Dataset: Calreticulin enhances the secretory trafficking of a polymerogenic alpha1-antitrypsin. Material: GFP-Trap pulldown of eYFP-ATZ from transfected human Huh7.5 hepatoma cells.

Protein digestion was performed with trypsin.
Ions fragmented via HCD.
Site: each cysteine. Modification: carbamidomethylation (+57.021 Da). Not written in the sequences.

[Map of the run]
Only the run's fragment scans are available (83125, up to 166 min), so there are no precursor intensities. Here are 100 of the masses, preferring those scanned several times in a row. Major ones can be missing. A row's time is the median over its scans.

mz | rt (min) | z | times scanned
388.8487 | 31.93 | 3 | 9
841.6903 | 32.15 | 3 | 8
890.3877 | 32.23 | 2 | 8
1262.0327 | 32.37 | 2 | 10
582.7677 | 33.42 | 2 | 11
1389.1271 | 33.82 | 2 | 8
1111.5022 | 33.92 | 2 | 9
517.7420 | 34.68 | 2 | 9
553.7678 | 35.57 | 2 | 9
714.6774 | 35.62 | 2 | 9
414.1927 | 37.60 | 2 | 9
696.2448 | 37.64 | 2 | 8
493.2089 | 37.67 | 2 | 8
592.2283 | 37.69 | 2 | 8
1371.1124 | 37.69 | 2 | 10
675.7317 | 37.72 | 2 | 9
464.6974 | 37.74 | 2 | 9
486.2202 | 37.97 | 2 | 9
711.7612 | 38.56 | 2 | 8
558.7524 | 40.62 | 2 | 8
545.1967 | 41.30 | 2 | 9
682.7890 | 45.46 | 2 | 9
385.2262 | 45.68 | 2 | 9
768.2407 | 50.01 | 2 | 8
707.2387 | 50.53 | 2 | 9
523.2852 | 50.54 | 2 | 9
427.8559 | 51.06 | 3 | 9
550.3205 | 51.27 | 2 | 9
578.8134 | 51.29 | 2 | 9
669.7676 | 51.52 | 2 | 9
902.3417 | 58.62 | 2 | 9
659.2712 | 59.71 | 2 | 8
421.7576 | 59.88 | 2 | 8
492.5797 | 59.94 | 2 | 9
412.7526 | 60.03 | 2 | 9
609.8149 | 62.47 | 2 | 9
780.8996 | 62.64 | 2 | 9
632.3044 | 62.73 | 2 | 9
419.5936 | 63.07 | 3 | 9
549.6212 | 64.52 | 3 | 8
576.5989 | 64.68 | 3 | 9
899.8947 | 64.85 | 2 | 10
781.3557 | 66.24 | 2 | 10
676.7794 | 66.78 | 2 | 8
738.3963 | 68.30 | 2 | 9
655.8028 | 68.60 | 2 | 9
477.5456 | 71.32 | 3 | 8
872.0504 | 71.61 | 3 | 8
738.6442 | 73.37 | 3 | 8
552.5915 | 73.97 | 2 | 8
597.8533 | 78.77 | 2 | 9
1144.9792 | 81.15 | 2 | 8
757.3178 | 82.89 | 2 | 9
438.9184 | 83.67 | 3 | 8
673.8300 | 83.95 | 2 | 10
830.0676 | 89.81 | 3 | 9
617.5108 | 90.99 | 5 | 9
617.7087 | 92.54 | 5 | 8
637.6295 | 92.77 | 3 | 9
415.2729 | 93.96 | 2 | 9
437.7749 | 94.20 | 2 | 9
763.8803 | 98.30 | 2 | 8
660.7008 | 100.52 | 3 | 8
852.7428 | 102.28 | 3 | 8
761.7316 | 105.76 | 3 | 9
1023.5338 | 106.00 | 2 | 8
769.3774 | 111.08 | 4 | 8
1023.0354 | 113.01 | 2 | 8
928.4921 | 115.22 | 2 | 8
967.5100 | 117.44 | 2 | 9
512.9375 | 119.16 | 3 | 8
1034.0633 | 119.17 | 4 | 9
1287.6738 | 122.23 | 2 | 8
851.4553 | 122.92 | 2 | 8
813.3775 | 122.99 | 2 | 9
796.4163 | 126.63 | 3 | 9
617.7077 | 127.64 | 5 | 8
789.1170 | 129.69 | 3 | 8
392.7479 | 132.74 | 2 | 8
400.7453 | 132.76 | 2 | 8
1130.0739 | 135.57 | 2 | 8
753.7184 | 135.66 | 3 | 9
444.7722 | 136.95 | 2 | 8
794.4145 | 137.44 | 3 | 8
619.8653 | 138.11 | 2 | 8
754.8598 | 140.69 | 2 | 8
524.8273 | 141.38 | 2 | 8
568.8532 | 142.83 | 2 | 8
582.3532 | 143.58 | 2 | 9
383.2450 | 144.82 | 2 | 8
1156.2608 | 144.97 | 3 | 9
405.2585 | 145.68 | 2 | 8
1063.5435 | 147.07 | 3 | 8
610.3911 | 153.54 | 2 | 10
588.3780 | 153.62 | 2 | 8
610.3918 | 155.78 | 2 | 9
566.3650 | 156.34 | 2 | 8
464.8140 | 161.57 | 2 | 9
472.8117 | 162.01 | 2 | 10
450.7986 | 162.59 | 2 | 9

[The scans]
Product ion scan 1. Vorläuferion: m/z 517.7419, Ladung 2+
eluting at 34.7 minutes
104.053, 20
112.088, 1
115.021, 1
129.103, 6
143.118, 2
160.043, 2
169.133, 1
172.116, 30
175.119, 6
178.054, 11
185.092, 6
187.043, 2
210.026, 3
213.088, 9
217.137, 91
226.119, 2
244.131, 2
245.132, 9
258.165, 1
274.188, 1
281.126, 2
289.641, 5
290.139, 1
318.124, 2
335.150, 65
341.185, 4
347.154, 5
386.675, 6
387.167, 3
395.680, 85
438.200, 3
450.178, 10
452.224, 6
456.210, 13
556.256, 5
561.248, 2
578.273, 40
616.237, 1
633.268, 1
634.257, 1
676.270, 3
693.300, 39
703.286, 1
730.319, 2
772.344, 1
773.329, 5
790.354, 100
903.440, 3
Call: MLPDKDCR
Estimated confidence: confident, 99%
Other contenders: none
Ion assignments: y6 (790.354); a2 (217.137); y6^2+ (395.680); y2 (335.150); y4 (578.273); y5 (693.300); Imm-M (104.053); PDKD internal (456.210); y3 (450.178); PD internal (213.088); b2 (245.132); PD-CO internal (185.092); y6-H2O^2+ (386.675); y7^2+ (452.224); y1 (175.119); y6-NH3 (773.329); y5^2+ (347.154); y4^2+ (289.641); PDK internal (341.185); y7 (903.440); y6-NH3^2+ (387.167); y5-NH3 (676.270); DK internal (244.131); y2-NH3 (318.124); y4-NH3 (561.248); y4-NH3^2+ (281.126); PDKDC internal (616.237); Imm-R-NH3 (112.088); y6-H2O (772.344)

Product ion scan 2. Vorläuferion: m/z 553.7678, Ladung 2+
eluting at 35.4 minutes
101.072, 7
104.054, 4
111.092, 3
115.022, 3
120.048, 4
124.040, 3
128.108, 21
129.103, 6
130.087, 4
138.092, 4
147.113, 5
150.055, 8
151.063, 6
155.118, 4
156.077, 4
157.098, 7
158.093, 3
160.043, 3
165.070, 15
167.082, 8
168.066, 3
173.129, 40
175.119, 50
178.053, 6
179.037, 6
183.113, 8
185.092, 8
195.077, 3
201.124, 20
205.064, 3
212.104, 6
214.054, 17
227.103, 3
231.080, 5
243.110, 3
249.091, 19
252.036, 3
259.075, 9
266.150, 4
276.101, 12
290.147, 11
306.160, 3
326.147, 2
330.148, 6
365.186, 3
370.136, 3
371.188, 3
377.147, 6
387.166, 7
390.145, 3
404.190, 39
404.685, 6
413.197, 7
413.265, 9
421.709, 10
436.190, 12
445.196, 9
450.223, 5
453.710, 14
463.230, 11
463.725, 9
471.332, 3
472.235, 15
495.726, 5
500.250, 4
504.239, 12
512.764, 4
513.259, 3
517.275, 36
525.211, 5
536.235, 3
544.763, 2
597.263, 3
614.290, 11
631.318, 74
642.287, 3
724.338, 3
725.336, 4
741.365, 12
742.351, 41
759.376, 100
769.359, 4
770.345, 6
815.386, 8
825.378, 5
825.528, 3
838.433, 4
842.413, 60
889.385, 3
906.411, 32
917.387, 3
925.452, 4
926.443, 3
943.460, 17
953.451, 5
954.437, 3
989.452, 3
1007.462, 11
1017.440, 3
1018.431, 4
Call: VTM(ox)QNLNDR
Estimated confidence: confident, 99%
Other contenders: none
Ion assignments: y6 (759.376); y5 (631.318); y7-CH4SO (842.413); y1 (175.119); y6-NH3 (742.351); a2 (173.129); y3 (404.190); y4 (517.275); y7 (906.411); b2 (201.124); TM(ox) internal (249.091); y8-CH4SO (943.460); y8-CH4SO^2+ (472.235); y7^2+ (453.710); y8^2+ (504.239); y6-H2O (741.365); M(ox)Q internal (276.101); y2 (290.147); y8 (1007.462); y5-NH3 (614.290); y7-CH4SO^2+ (421.709); y7-NH3^2+ (445.196); b2-H2O (183.113); y3-NH3 (387.166); Imm-Q (101.072); b3-H2O (330.148); TM(ox)Q internal (377.147); TM(ox)-H2O internal (231.080); y8-NH3^2+ (495.726); Imm-M (104.054); y4-NH3 (500.250); y1-NH3 (158.093); y6-H2O^2+ (371.188); M(ox)QN internal (390.145); y7-NH3 (889.385); QN internal (243.110); y8-H2O (989.452); precursor-H2O^2+ (544.763)

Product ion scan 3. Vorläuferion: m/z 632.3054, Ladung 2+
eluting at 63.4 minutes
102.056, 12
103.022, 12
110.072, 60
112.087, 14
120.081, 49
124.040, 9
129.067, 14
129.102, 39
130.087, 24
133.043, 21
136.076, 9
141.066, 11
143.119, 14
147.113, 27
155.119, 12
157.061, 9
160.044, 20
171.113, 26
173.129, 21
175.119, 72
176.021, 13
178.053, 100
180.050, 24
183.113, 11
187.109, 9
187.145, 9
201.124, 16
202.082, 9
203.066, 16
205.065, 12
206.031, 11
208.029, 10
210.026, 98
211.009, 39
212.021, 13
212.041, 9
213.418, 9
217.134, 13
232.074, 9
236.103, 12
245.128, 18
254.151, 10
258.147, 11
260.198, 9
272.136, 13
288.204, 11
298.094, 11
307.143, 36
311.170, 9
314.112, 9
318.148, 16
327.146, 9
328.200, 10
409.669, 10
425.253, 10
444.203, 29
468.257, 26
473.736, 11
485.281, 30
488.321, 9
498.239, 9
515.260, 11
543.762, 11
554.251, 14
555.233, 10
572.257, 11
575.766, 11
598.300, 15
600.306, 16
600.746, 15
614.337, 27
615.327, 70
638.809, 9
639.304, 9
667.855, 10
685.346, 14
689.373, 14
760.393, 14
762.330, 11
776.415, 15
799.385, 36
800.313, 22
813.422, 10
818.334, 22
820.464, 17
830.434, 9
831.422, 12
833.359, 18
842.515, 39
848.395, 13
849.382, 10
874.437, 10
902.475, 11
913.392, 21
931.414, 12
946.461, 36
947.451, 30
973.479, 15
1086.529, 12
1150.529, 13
Call: LGM(ox)FNIQHCK
Estimated confidence: fairly confident, 90%
Other contenders: none
Ion assignments: Imm-H (110.072); Imm-F (120.081); y1-H2O (129.102); y6 (799.385); y7 (946.461); y2 (307.143); y3 (444.203); y1 (147.113); b2 (171.113); y1-NH3 (130.087); Imm-C(cam) (133.043); precursor-CH4SO^2+ (600.306); b3 (318.148); a2 (143.119); y4-H2O (554.251); y5 (685.346); y9 (1150.529); y7^2+ (473.736); y9-CH4SO^2+ (543.762); y9^2+ (575.766); y4 (572.257); b5-CH4SO (515.260); y4-NH3 (555.233); b3-CH4SO (254.151)

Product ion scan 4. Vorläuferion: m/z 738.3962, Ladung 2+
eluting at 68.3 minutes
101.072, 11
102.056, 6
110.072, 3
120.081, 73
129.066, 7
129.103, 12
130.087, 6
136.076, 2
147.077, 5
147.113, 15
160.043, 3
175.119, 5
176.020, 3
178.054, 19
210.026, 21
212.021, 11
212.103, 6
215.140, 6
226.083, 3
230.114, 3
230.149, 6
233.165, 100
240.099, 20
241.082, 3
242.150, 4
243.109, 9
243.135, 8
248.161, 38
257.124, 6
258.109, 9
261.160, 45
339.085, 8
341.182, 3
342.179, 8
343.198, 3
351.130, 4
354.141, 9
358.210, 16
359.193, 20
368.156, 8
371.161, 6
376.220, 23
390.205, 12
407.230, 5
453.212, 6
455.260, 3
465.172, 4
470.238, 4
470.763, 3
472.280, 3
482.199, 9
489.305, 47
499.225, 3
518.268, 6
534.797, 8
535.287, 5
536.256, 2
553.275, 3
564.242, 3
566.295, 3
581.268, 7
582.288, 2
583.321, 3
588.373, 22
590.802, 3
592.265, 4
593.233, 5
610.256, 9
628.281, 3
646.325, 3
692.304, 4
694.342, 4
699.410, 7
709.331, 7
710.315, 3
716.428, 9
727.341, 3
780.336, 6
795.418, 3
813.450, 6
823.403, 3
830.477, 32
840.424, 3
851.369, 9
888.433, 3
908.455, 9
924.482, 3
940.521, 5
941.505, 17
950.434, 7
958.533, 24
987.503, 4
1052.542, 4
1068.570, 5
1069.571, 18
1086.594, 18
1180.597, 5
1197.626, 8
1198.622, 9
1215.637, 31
Call: FLEQQNQVLQTK
Estimated confidence: confident, 99%
Other contenders: none
Ion assignments: a2 (233.165); Imm-F (120.081); y4 (489.305); b2 (261.160); y2 (248.161); y7 (830.477); y10 (1215.637); y8 (958.533); y3 (376.220); y5 (588.373); EQ-H2O internal (240.099); y3-NH3 (359.193); y9-NH3 (1069.571); y9 (1086.594); y8-NH3 (941.505); y3-H2O (358.210); y1 (147.113); b3 (390.205); y1-H2O (129.103); Imm-Q (101.072); EQ internal (258.109); y6 (716.428); y10-H2O 13C (1198.622); QN internal (243.109); y9-H2O^2+ (534.797); y10-H2O (1197.626); NQV internal (342.179); LE internal (243.135); y6-NH3 (699.410); y1-NH3 (130.087); QQ internal (257.124); y2-H2O (230.149); LE-CO internal (215.140); QT-H2O internal (212.103); Imm-E (102.056); y7-NH3 (813.450); b4 (518.268); y9-NH3^2+ (535.287); y8-H2O (940.521); y7-NH3^2+ (407.230); QNQV internal (470.238); LQ internal (242.150); b5 (646.325); LQT internal (343.198); QQNQ internal (499.225); NQVL internal (455.260); y4-NH3 (472.280); QT internal (230.114); y8-H2O^2+ (470.763)

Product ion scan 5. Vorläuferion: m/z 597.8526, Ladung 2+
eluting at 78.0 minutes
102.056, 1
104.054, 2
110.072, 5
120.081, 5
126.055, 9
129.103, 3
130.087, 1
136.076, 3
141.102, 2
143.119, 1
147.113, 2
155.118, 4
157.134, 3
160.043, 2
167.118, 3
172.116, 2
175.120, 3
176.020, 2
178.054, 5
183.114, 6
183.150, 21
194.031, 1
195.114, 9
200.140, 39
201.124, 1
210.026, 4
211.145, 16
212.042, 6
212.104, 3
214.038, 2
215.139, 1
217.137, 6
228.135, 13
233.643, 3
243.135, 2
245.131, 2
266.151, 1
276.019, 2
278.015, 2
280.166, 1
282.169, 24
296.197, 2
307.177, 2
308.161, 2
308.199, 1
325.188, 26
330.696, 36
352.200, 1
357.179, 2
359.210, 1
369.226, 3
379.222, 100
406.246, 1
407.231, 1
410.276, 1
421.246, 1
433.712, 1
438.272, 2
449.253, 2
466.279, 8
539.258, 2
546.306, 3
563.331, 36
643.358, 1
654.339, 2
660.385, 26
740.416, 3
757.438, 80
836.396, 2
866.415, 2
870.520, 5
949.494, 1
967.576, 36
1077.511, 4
Call: NLPLPPPPPPR
Estimated confidence: confident, 99%
Other contenders: none
Ion assignments: y7^2+ (379.222); y7 (757.438); a2 (200.140); y5 (563.331); y9 (967.576); y6^2+ (330.696); b3 (325.188); y6 (660.385); y5^2+ (282.169); LP-CO internal (183.150); LP internal (211.145); b2 (228.135); PP internal (195.114); y4 (466.279); y8 (870.520); y5-NH3 (546.306); PP-CO internal (167.118); y7-NH3 (740.416); y3 (369.226); y1 (175.120); b4 (438.272); b3-NH3 (308.161); y4-NH3 (449.253); b3-H2O (307.177); a4 (410.276); PLP internal (308.199); y3-NH3 (352.200); y6-NH3 (643.358); b4-NH3 (421.246)

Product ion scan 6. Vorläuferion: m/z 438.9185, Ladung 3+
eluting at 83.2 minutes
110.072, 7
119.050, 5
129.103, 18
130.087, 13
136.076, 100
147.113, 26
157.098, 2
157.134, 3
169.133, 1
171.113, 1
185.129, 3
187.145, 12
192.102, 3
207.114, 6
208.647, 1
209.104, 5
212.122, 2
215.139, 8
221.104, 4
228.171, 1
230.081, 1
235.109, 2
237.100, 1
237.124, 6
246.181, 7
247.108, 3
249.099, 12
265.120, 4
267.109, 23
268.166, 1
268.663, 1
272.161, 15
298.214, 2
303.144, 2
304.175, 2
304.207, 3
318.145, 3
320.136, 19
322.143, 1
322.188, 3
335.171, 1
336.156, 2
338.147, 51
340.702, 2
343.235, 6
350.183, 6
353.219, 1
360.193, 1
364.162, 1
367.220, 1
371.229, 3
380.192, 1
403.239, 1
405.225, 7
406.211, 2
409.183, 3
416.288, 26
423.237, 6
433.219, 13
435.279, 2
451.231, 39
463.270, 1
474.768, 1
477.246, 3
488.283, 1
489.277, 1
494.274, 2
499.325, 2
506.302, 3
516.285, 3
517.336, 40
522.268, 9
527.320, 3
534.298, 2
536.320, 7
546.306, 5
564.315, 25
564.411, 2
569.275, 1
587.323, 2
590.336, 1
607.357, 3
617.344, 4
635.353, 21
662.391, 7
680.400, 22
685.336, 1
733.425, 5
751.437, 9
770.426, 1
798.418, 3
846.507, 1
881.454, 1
Call: EHALLAYTLGVK
Estimated confidence: confident, 99%
Other contenders: none
Ion assignments: Imm-Y (136.076); b3 (338.147); y5 (517.336); b4 (451.231); y1 (147.113); y4 (416.288); b5 (564.315); b2 (267.109); y6 (680.400); b6 (635.353); b3-H2O (320.136); y1-H2O (129.103); TLG internal (272.161); b4-H2O (433.219); y1-NH3 (130.087); b2-H2O (249.099); TL-CO internal (187.145); y7 (751.437); TL internal (215.139); Imm-H (110.072); a5 (536.320); y2 (246.181); y6-H2O (662.391); a4 (423.237); AY-CO internal (207.114); YT-CO internal (237.124); b5-H2O (546.306); HA internal (209.104); y7-H2O (733.425); b6-H2O (617.344); YT internal (265.120); a6 (607.357); TLGV internal (371.229); b7 (798.418); YT-H2O internal (247.108); HAL internal (322.188); AL internal (185.129); AL-CO internal (157.134); AYT-H2O internal (318.145); ALL internal (298.214); y5-H2O (499.325); y6^2+ (340.702); AY internal (235.109); AYT internal (336.156); GV internal (157.098); y2-H2O (228.171); y8-H2O (846.507); LG internal (171.113); b8-H2O (881.454); a7 (770.426); y4^2+ (208.647); y7-H2O^2+ (367.220)

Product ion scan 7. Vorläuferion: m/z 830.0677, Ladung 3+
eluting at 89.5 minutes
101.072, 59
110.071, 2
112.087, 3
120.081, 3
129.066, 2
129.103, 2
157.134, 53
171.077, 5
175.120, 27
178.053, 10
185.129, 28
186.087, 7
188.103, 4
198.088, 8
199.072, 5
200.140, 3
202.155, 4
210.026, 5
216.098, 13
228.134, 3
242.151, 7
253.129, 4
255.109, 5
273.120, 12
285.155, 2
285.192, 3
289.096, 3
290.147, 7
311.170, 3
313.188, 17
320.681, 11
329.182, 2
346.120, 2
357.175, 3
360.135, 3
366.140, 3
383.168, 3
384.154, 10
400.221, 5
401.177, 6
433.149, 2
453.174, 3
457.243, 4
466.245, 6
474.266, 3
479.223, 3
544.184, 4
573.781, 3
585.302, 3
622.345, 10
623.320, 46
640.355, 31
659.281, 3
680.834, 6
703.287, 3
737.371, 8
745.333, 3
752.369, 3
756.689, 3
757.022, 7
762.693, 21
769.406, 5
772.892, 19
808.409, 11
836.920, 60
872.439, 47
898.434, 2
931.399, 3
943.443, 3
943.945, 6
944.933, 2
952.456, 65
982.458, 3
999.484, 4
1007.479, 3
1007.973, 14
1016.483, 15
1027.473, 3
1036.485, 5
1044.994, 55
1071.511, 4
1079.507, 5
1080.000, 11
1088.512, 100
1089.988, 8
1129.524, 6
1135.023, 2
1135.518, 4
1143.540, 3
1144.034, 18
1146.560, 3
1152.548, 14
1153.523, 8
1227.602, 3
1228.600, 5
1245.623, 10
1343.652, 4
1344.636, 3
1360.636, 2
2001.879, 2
Call: ALQSGQCAGAALDVFTEEPPRDR
Estimated confidence: confident, 99%
Other contenders: none
Ion assignments: y20^2+ (1088.512); y17^2+ (952.456); y15^2+ (836.920); Imm-Q (101.072); y19^2+ (1044.994); a2 (157.134); y16^2+ (872.439); y10^2+ (623.320); y5 (640.355); b2 (185.129); y1 (175.120); y13^2+ (772.892); y21-NH3^2+ (1144.034); b3 (313.188); y18^2+ (1016.483); y21^2+ (1152.548); y18-NH3^2+ (1007.973); QS internal (216.098); y2-NH3 (273.120); y20-NH3^2+ (1080.000); y14^2+ (808.409); y5^2+ (320.681); y10 (1245.623); y5-H2O (622.345); y12^2+ (737.371); QS-H2O internal (198.088); LQ internal (242.151); GQ internal (186.087); y2 (290.147); y17-NH3^2+ (943.945); y11^2+ (680.834); PPRD internal (466.245); QSGQ internal (401.177); y9-NH3 (1129.524); y20-H2O^2+ (1079.507); y19-NH3^2+ (1036.485); b4 (400.221); y6 (769.406); y10-NH3 (1228.600); QS-CO internal (188.103); y8 (999.484); b5 (457.243); y18-H2O^2+ (1007.479); y17-H2O^2+ (943.443); y8-NH3 (982.458); b7 (745.333); a3 (285.192); QC internal (289.096); Imm-F (120.081); y9 (1146.560); y9^2+ (573.781); y6-NH3 (752.369); y21-H2O^2+ (1143.540); Imm-R-NH3 (112.087); LQS-H2O internal (311.170); b6 (585.302); QCA internal (360.135); y7 (898.434); GQC internal (346.120); LQS internal (329.182); AG internal (129.066); SGQC internal (433.149)

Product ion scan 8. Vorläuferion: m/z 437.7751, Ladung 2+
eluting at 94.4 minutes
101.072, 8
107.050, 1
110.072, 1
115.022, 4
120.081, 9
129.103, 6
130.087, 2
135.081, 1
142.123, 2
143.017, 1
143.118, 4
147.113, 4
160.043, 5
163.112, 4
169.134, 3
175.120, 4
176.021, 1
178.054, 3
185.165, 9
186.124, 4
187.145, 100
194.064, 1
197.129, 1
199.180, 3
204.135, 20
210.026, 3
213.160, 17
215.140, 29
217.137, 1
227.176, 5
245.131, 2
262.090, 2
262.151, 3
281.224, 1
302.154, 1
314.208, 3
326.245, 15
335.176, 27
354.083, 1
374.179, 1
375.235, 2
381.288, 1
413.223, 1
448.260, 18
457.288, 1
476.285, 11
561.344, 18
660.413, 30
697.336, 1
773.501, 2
Call: TLVLLMGK
Estimated confidence: confident, 99%
Other contenders: none
Ion assignments: a2 (187.145); y6 (660.413); b2 (215.140); y3 (335.176); y2 (204.135); y5 (561.344); y4 (448.260); LV internal (213.160); LVL internal (326.245); LV-CO internal (185.165); y1-H2O (129.103); LL internal (227.176); y1 (147.113); y2-H2O (186.124); b3 (314.208); LL-CO internal (199.180); LM internal (245.131); y1-NH3 (130.087); y7 (773.501); LM-CO internal (217.137); b2-H2O (197.129); VLLM internal (457.288); LMG internal (302.154)

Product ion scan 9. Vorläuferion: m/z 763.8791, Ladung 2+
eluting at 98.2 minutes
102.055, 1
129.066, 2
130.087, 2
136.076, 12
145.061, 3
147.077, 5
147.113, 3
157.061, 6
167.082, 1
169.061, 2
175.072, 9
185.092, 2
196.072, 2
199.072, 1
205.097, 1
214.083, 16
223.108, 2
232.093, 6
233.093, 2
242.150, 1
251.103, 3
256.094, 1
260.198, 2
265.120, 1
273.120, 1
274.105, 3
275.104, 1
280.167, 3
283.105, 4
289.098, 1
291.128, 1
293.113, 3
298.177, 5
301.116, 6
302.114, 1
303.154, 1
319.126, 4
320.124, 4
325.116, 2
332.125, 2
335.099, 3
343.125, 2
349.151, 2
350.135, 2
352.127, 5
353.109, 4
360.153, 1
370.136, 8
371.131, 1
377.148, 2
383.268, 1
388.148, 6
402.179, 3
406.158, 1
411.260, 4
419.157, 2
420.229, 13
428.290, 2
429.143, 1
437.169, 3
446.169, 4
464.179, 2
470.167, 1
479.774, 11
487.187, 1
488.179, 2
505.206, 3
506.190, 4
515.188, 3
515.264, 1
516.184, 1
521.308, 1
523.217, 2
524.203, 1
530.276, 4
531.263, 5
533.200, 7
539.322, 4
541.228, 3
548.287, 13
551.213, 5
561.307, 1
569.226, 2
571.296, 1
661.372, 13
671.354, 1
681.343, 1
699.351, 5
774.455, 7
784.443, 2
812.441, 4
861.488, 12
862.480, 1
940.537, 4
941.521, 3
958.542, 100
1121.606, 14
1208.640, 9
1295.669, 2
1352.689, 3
Call: SSGSSYPSLLQCLK
Estimated confidence: confident, 99%
Other contenders: none
Ion assignments: y8 (958.542); b3-H2O (214.083); y9 (1121.606); y5 (661.372); y4 (548.287); y3 (420.229); Imm-Y (136.076); y7 (861.488); y8^2+ (479.774); b2 (175.072); y10 (1208.640); y6 (774.455); b3 (232.093); b2-H2O (157.061); b4-H2O (301.116); b5-H2O (388.148); y4-NH3 (531.263); b6-H2O (551.213); PSLLQC internal (699.351); a2 (147.077); PSL internal (298.177); b4 (319.126); PSLLQ internal (539.322); y8-H2O (940.537); y4-H2O (530.276); PSLL internal (411.260); LQC internal (402.179); SG internal (145.061); PSL-H2O internal (280.167); y12 (1352.689); y1 (147.113); a6 (541.228); SY internal (251.103); y8-NH3 (941.521); b6 (569.226); SY-CO internal (223.108); y11 (1295.669); y2 (260.198); PS internal (185.092); SY-H2O internal (233.093); y1-NH3 (130.087); QC internal (289.098); LQ internal (242.150); b5 (406.158); y9^2+ (561.307); LLQC internal (515.264); PS-H2O internal (167.082)

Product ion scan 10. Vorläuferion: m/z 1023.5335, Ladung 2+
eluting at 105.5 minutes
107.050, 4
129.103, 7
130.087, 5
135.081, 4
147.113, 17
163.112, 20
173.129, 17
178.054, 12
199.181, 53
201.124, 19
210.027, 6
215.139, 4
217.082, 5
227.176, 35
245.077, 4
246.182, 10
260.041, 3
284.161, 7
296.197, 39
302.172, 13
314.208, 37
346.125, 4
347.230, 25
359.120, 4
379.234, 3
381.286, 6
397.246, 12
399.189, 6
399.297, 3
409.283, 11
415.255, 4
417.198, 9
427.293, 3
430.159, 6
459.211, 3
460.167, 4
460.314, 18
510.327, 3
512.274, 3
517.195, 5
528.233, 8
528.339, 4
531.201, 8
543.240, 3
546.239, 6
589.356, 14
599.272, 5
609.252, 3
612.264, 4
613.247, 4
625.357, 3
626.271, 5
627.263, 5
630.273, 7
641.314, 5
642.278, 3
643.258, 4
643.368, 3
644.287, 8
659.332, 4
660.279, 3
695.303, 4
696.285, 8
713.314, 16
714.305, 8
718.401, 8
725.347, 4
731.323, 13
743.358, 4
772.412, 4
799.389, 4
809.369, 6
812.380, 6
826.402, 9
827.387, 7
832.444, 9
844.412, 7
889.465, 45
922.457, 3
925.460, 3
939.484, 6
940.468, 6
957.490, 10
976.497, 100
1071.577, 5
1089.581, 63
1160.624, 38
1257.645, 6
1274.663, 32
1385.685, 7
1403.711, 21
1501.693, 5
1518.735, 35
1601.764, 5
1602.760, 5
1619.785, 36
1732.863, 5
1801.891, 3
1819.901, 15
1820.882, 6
Call: LISLTDENALSGNEELTVK
Estimated confidence: confident, 99%
Other contenders: none
Ion assignments: y9 (976.497); y10 (1089.581); a2 (199.181); y8 (889.465); b3-H2O (296.197); y11 (1160.624); b3 (314.208); y15 (1619.785); b2 (227.176); y14 (1518.735); y12 (1274.663); y3 (347.230); y13 (1403.711); IS internal (201.124); y4 (460.314); IS-CO internal (173.129); y1 (147.113); y17 (1819.901); y5 (589.356); SLT internal (302.172); b4-H2O (409.283); b9 (957.490); y2 (246.182); y7 (832.444); SLTD internal (417.198); y6 (718.401); y13-H2O (1385.685); SLT-H2O internal (284.161); y1-H2O (129.103); DENA internal (430.159); b9-H2O (939.484); y12-NH3 (1257.645); b9-NH3 (940.468); y15-NH3 (1602.760); y10-H2O (1071.577); y1-NH3 (130.087); y15-H2O (1601.764); TD internal (217.082); y16 (1732.863); DE internal (245.077); ISLT internal (415.255); TDE internal (346.125); b5 (528.339); LT internal (215.139); DEN internal (359.120); TDEN internal (460.167); b7 (772.412); a4 (399.297); y17-H2O (1801.891); b6 (643.368); b4 (427.293); LTDE internal (459.211); b5-H2O (510.327); b6-H2O (625.357)

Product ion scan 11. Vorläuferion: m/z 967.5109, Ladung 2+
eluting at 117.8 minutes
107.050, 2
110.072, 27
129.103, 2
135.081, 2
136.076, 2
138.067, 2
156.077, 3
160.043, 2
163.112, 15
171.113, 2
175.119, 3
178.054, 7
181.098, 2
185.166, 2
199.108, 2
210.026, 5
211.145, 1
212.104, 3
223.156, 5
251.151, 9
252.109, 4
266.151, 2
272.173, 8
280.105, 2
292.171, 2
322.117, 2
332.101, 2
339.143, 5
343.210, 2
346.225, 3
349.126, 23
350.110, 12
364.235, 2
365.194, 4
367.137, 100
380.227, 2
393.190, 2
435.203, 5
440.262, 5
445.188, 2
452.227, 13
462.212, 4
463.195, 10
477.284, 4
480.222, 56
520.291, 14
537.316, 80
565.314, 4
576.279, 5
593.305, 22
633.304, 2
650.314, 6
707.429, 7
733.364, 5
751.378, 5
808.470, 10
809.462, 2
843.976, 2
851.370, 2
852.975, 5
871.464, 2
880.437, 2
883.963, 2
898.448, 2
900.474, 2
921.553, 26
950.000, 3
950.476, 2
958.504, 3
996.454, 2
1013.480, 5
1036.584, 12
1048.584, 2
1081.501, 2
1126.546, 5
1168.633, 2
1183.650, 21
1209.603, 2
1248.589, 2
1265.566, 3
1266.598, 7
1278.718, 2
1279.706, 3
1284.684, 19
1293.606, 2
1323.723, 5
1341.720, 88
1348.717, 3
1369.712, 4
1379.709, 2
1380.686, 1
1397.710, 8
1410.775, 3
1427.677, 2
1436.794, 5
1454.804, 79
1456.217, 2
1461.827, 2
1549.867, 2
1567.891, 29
Call: DNHLLGTFDLTGIPPAPR
Estimated confidence: confident, 99%
Other contenders: none
Ion assignments: b3 (367.137); y13 (1341.720); y5 (537.316); y14 (1454.804); b4 (480.222); y15 (1567.891); Imm-H (110.072); y9 (921.553); b3-H2O (349.126); b5 (593.305); y11 (1183.650); y5-NH3 (520.291); a4 (452.227); y10 (1036.584); b3-NH3 (350.110); y8 (808.470); b4-NH3 (463.195); HL internal (251.151); b13 (1397.710); y2 (272.173); y7 (707.429); y13-H2O (1323.723); a3 (339.143); y14-H2O (1436.794); HL-CO internal (223.156); b7-H2O (733.364); y4 (440.262); b5-NH3 (576.279); b10 (1126.546); y16^2+ (852.975); b7 (751.378); b9 (1013.480); a5 (565.314); NH internal (252.109); b4-H2O (462.212); NHL internal (365.194); a13 (1369.712); y1 (175.119); precursor-H2O^2+ (958.504); y16-H2O^2+ (843.976); HLL internal (364.235); b8 (898.448); y15-H2O (1549.867); b13-H2O (1379.709); b9-NH3 (996.454); PPA internal (266.151); b6-NH3 (633.304); b11-H2O (1209.603); LG internal (171.113); y3 (343.210); b13-NH3 (1380.686); IP internal (211.145)

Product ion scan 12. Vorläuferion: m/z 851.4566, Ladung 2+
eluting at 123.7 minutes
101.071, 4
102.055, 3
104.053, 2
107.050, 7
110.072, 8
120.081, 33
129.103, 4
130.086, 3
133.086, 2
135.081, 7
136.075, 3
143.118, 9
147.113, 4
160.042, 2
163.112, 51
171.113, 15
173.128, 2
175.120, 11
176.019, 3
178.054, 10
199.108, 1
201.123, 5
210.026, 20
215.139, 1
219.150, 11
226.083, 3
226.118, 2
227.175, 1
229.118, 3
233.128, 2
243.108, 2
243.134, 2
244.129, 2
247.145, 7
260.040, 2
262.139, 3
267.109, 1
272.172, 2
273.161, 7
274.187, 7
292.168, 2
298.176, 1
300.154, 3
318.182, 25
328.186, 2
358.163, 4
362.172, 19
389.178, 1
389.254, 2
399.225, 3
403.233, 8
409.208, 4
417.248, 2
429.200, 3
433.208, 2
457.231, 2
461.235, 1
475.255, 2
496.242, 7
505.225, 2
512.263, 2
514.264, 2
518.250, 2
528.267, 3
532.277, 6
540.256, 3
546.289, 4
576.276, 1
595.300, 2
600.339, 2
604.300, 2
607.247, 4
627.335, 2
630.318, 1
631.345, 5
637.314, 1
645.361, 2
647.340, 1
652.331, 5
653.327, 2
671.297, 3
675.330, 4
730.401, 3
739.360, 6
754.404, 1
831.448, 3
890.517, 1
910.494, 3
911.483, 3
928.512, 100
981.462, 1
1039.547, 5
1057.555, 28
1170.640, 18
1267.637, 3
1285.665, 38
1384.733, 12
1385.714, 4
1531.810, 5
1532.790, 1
Call: AVFVDLEPTVIDEVR
Estimated confidence: confident, 99%
Other contenders: none
Ion assignments: y8 (928.512); y11 (1285.665); Imm-F (120.081); y9 (1057.555); b3 (318.182); FVD internal (362.172); y10 (1170.640); b2 (171.113); y12 (1384.733); y1 (175.120); VF-CO internal (219.150); a2 (143.118); y3 (403.233); VF internal (247.145); y2 (274.187); b5 (532.277); y9-H2O (1039.547); y5 (631.345); y13 (1531.810); TV internal (201.123); DLE internal (358.163); Imm-E (102.055); DL internal (229.118); y8-H2O (910.494); y8-NH3 (911.483); b4 (417.248); a4 (389.254); b6 (645.361); b5-H2O (514.264); TV-CO internal (173.128); FVDL internal (475.255); VDLE internal (457.231); VDL internal (328.186); LE internal (243.134); PTV internal (298.176); LE-CO internal (215.139); PT internal (199.108)

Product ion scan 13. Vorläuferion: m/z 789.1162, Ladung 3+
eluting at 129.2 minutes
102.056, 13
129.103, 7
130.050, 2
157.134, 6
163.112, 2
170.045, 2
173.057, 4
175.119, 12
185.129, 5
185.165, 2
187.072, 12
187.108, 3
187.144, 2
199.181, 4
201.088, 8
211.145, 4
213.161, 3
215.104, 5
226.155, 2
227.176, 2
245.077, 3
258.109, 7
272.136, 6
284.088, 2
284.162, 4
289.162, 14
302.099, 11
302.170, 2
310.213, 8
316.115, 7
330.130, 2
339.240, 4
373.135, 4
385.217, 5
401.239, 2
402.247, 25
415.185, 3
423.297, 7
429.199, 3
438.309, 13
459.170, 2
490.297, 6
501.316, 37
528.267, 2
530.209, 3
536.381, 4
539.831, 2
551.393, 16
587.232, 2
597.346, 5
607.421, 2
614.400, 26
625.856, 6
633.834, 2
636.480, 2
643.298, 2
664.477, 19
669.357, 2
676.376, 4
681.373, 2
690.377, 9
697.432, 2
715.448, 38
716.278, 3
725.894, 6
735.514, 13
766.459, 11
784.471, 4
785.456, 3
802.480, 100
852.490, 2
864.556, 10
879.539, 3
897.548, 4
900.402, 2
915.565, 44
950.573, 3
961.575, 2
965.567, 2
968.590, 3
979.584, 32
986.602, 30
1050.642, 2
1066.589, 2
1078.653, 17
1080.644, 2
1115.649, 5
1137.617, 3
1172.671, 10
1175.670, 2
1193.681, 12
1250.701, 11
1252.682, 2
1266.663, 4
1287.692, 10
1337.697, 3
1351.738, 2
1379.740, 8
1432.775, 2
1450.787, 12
Call: KPLVIIAEDVDGEALSTLVLNR
Estimated confidence: confident, 99%
Other contenders: none
Ion assignments: y7 (802.480); y8 (915.565); y6 (715.448); y4 (501.316); b9 (979.584); y9 (986.602); y5 (614.400); y3 (402.247); b6 (664.477); b10 (1078.653); b5 (551.393); y2 (289.162); b4 (438.309); Imm-E (102.056); b7 (735.514); y1 (175.119); b11 (1193.681); b14 (1450.787); GE internal (187.072); b12 (1250.701); DGE internal (302.099); b8 (864.556); y11 (1172.671); y12 (1287.692); b13^2+ (690.377); b13 (1379.740); AE internal (201.088); PLV internal (310.213); AED internal (316.115); GEA internal (258.109); PLVI internal (423.297); b12^2+ (625.856); b14^2+ (725.894); y2-NH3 (272.136); b9^2+ (490.297); IA-CO internal (157.134); IA internal (185.129); y10 (1115.649); DV internal (215.104); b11^2+ (597.346); y3-NH3 (385.217); y19^3+ (676.376); DGEA internal (373.135); b3 (339.240); y7-H2O (784.471); DG internal (173.057); LST-H2O internal (284.162); b4-NH3^2+ (211.145); PLVII internal (536.381); II-CO internal (199.181); y8-H2O (897.548); ED internal (245.077); y7-NH3 (785.456); DV-CO internal (187.108); IAED internal (429.199); LV internal (213.161); AEDV internal (415.185); y9-H2O (968.590); b9-H2O (961.575); LV-CO internal (185.165); II internal (227.176); b2 (226.155); DVD internal (330.130); LST internal (302.170); b14-H2O (1432.775); b10^2+ (539.831); STLV internal (401.239); b13-H2O^2+ (681.373); DGE-H2O internal (284.088); PLVIIA internal (607.421); a6 (636.480); b11-H2O (1175.670); EDVD internal (459.170); y6-H2O (697.432)

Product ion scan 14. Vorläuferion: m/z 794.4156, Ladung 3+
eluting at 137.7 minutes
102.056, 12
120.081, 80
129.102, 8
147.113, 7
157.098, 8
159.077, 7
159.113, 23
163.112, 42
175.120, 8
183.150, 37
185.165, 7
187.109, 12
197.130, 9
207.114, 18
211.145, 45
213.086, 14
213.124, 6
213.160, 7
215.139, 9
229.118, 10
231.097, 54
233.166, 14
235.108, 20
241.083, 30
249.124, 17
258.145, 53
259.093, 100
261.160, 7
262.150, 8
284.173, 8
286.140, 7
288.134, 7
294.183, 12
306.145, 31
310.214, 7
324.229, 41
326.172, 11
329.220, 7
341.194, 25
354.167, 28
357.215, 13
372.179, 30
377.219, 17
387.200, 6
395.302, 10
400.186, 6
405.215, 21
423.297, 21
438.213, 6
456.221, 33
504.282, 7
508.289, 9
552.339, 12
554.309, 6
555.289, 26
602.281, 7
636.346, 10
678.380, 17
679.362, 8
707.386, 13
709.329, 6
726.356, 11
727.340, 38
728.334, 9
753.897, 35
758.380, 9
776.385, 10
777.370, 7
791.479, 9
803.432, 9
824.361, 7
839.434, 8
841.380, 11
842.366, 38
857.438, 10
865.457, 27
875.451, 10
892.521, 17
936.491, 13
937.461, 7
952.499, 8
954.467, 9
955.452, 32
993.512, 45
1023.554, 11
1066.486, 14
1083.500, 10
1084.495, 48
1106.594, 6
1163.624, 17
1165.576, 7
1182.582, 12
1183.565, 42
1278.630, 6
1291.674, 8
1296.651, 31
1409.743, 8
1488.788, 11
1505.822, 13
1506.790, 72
Call: SFAVGTLAETIQGLGAASAQFVSR
Estimated confidence: fairly confident, 90%
Other contenders: none
Ion assignments: Imm-F (120.081); VGT internal (258.145); y10 (993.512); b3 (306.145); y8 (865.457); b4 (405.215); b2 (235.108); a2 (207.114); y12 (1163.624); a4 (377.219); y6 (707.386); y9 (936.491); y15 (1505.822); Imm-E (102.056); y15-NH3 (1488.788); y5 (636.346); y4 (508.289); y13 (1291.674); y1 (175.120); y2 (262.150); b3-H2O (288.134); b4-H2O (387.200); y11 (1106.594)

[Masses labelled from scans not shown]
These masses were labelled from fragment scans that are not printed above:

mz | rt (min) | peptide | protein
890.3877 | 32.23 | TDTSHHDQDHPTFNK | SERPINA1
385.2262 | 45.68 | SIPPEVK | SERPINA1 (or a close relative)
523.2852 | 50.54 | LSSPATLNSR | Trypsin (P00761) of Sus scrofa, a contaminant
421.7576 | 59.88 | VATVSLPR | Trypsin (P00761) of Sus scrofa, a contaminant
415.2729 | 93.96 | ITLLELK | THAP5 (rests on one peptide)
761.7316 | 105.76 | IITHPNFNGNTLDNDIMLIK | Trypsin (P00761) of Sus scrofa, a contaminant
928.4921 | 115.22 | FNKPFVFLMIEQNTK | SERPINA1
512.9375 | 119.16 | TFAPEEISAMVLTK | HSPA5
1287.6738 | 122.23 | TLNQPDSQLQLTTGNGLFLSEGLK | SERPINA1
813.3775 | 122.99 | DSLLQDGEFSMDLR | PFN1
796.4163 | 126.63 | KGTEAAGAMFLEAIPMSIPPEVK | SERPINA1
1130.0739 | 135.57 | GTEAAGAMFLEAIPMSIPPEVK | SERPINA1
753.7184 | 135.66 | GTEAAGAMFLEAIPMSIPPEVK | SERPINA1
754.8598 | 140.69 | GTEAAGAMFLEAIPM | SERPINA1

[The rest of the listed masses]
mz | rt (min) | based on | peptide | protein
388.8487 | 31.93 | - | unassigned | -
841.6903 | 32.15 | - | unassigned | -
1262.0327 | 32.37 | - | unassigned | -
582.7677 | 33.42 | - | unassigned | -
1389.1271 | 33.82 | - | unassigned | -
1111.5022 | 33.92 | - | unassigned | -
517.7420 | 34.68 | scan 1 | MLPDKDCR | CFL1
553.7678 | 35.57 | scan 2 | VTM(ox)QNLNDR | KRT10 (or a close relative), a contaminant
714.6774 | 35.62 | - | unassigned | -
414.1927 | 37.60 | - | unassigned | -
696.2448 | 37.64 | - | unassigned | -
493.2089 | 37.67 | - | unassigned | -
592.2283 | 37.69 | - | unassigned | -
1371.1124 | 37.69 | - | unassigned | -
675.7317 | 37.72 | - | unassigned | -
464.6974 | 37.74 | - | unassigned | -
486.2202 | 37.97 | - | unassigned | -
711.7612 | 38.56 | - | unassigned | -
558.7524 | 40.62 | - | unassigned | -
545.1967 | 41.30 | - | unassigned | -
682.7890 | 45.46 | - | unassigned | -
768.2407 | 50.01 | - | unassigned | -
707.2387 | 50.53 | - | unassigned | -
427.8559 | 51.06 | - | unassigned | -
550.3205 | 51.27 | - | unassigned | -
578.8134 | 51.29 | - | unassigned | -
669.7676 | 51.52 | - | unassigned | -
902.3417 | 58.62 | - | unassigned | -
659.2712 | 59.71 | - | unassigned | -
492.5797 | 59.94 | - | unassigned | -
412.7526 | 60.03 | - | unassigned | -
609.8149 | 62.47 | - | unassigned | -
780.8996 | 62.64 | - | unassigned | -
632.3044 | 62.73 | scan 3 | LGM(ox)FNIQHCK | SERPINA1
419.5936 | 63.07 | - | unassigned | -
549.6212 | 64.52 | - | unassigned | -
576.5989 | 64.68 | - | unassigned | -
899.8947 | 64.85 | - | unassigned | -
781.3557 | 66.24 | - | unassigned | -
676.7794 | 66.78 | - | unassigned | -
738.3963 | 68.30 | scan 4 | FLEQQNQVLQTK | KRT1 (or a close relative), a contaminant
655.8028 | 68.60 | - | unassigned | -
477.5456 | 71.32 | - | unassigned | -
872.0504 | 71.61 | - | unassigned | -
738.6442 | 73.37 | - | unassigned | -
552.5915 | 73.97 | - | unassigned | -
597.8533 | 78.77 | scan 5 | NLPLPPPPPPR | HNRNPK
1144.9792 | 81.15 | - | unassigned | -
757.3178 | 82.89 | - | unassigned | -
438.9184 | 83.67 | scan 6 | EHALLAYTLGVK | EEF1A1 (or a close relative)
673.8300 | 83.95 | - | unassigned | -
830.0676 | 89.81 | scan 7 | ALQSGQCAGAALDVFTEEPPRDR | PHGDH
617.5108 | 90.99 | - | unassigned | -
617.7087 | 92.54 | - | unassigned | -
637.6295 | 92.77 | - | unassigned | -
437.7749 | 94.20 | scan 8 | TLVLLMGK | PFN1
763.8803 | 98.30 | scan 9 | SSGSSYPSLLQCLK | Trypsin (P00761) of Sus scrofa, a contaminant
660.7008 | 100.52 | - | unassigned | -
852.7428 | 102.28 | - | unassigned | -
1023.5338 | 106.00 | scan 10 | LISLTDENALSGNEELTVK | HSP90B1
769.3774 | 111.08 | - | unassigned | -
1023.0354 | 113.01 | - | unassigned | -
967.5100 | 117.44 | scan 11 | DNHLLGTFDLTGIPPAPR | HSPA5
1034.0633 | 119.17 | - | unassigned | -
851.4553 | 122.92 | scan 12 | AVFVDLEPTVIDEVR | TUBA1B (or a close relative)
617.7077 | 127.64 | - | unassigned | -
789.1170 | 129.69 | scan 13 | KPLVIIAEDVDGEALSTLVLNR | HSPD1
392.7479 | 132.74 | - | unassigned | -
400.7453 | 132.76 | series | probably an ethoxylated polymer, in a series 44.026 Da apart in neutral mass | -
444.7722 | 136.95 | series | probably an ethoxylated polymer, in a series 44.026 Da apart in neutral mass | -
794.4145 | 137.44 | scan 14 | SFAVGTLAETIQGLGAASAQFVSR | IPO4
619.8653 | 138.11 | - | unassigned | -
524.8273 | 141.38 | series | probably an ethoxylated polymer, in a series 44.026 Da apart in neutral mass | -
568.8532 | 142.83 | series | probably an ethoxylated polymer, in a series 44.026 Da apart in neutral mass | -
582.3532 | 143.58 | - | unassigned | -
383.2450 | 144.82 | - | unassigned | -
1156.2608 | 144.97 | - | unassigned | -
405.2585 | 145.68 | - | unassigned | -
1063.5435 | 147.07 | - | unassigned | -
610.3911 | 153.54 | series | probably an ethoxylated polymer, in a series 44.026 Da apart in neutral mass | -
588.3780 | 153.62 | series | probably an ethoxylated polymer, in a series 44.026 Da apart in neutral mass | -
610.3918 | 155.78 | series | probably an ethoxylated polymer, in a series 44.026 Da apart in neutral mass | -
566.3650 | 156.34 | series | probably an ethoxylated polymer, in a series 44.026 Da apart in neutral mass | -
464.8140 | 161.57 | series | probably an ethoxylated polymer, in a series 44.026 Da apart in neutral mass | -
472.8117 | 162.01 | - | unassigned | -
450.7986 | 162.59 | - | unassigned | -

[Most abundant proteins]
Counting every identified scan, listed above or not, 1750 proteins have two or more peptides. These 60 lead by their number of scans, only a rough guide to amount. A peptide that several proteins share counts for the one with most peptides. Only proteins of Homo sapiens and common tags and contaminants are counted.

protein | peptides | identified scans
Alpha-1-antitrypsin (SERPINA1, P01009) | 100 | 1054
Endoplasmic reticulum chaperone BiP (HSPA5, P11021) | 57 | 386
Trypsin (P00761, Sus scrofa), a common contaminant | 40 | 347
Fatty acid synthase (FASN, P49327) | 121 | 330
Keratin, type II cytoskeletal 1 (KRT1, P04264), a common contaminant | 62 | 301
Keratin, type I cytoskeletal 10 (KRT10, P13645), a common contaminant | 48 | 275
Elongation factor 1-alpha 1 (EEF1A1, P68104) (or a close relative) | 36 | 261
Green fluorescent protein (GFP, P42212, Aequorea victoria) | 33 | 248
Tubulin beta chain (TUBB, P07437) | 36 | 223
Actin, cytoplasmic 2 (ACTG1, P63261) | 42 | 222
Tubulin alpha-1B chain (TUBA1B, P68363) (or a close relative) | 39 | 204
Heat shock protein HSP 90-beta (HSP90AB1, P08238) | 54 | 197
60 kDa heat shock protein, mitochondrial (HSPD1, P10809) | 44 | 191
Pyruvate kinase PKM (PKM, P14618) | 43 | 188
Cytoplasmic dynein 1 heavy chain 1 (DYNC1H1, Q14204) | 127 | 185
Keratin, type I cytoskeletal 9 (KRT9, P35527), a common contaminant | 38 | 182
Heat shock cognate 71 kDa protein (HSPA8, P11142) | 42 | 159
Elongation factor 2 (EEF2, P13639) | 51 | 158
Keratin, type II cytoskeletal 2 epidermal (KRT2, P35908), a common contaminant | 49 | 144
Glyceraldehyde-3-phosphate dehydrogenase (GAPDH, P04406) | 25 | 138
Aldehyde dehydrogenase 1A1 (ALDH1A1, P00352) | 35 | 127
Calnexin (CANX, P27824) | 37 | 119
Villin-1 (VIL1, P09327) | 45 | 118
Glutathione S-transferase P (GSTP1, P09211) | 17 | 116
Clathrin heavy chain 1 (CLTC, Q00610) | 56 | 115
Talin-1 (TLN1, Q9Y490) | 66 | 109
Parkinson disease protein 7 (PARK7, Q99497) | 24 | 109
Alpha-enolase (ENO1, P06733) | 28 | 105
ADP/ATP translocase 2 (SLC25A5, P05141) | 21 | 105
DNA-dependent protein kinase catalytic subunit (PRKDC, P78527) | 72 | 102
Peptidyl-prolyl cis-trans isomerase A (PPIA, P62937) | 15 | 102
Isocitrate dehydrogenase [NADP] cytoplasmic (IDH1, O75874) | 26 | 97
Protein disulfide-isomerase (P4HB, P07237) | 35 | 96
Hydroxymethylglutaryl-CoA synthase, cytoplasmic (HMGCS1, Q01581) | 30 | 93
Peroxiredoxin-1 (PRDX1, Q06830) | 16 | 93
Transitional endoplasmic reticulum ATPase (VCP, P55072) | 41 | 92
X-ray repair cross-complementing protein 6 (XRCC6, P12956) | 39 | 91
Pyruvate carboxylase, mitochondrial (PC, P11498) | 41 | 89
T-complex protein 1 subunit alpha (TCP1, P17987) | 34 | 89
Eukaryotic initiation factor 4A-I (EIF4A1, P60842) | 25 | 87
Cofilin-1 (CFL1, P23528) | 22 | 87
Endoplasmin (HSP90B1, P14625) | 32 | 86
ATP-citrate synthase (ACLY, P53396) | 43 | 84
T-complex protein 1 subunit beta (CCT2, P78371) | 35 | 84
Filamin-B (FLNB, O75369) | 57 | 82
Elongation factor 1-gamma (EEF1G, P26641) | 28 | 82
T-complex protein 1 subunit epsilon (CCT5, P48643) | 36 | 81
T-complex protein 1 subunit eta (CCT7, Q99832) | 31 | 81
D-3-phosphoglycerate dehydrogenase (PHGDH, O43175) | 28 | 80
Ribosome-binding protein 1 (RRBP1, Q9P2E9) | 44 | 77
Stress-70 protein, mitochondrial (HSPA9, P38646) | 29 | 77
ATP synthase F(1) complex subunit beta, mitochondrial (ATP5F1B, P06576) | 26 | 77
Filamin-A (FLNA, P21333) | 45 | 76
DNA replication licensing factor MCM5 (MCM5, P33992) | 35 | 76
T-complex protein 1 subunit gamma (CCT3, P49368) | 35 | 75
Delta-1-pyrroline-5-carboxylate synthase (ALDH18A1, P54886) | 32 | 74
T-complex protein 1 subunit theta (CCT8, P50990) | 35 | 73
Bifunctional glutamate/proline--tRNA ligase (EPRS1, P07814) | 40 | 70
X-ray repair cross-complementing protein 5 (XRCC5, P13010) | 34 | 70
ATP synthase F(1) complex subunit alpha, mitochondrial (ATP5F1A, P25705) | 27 | 70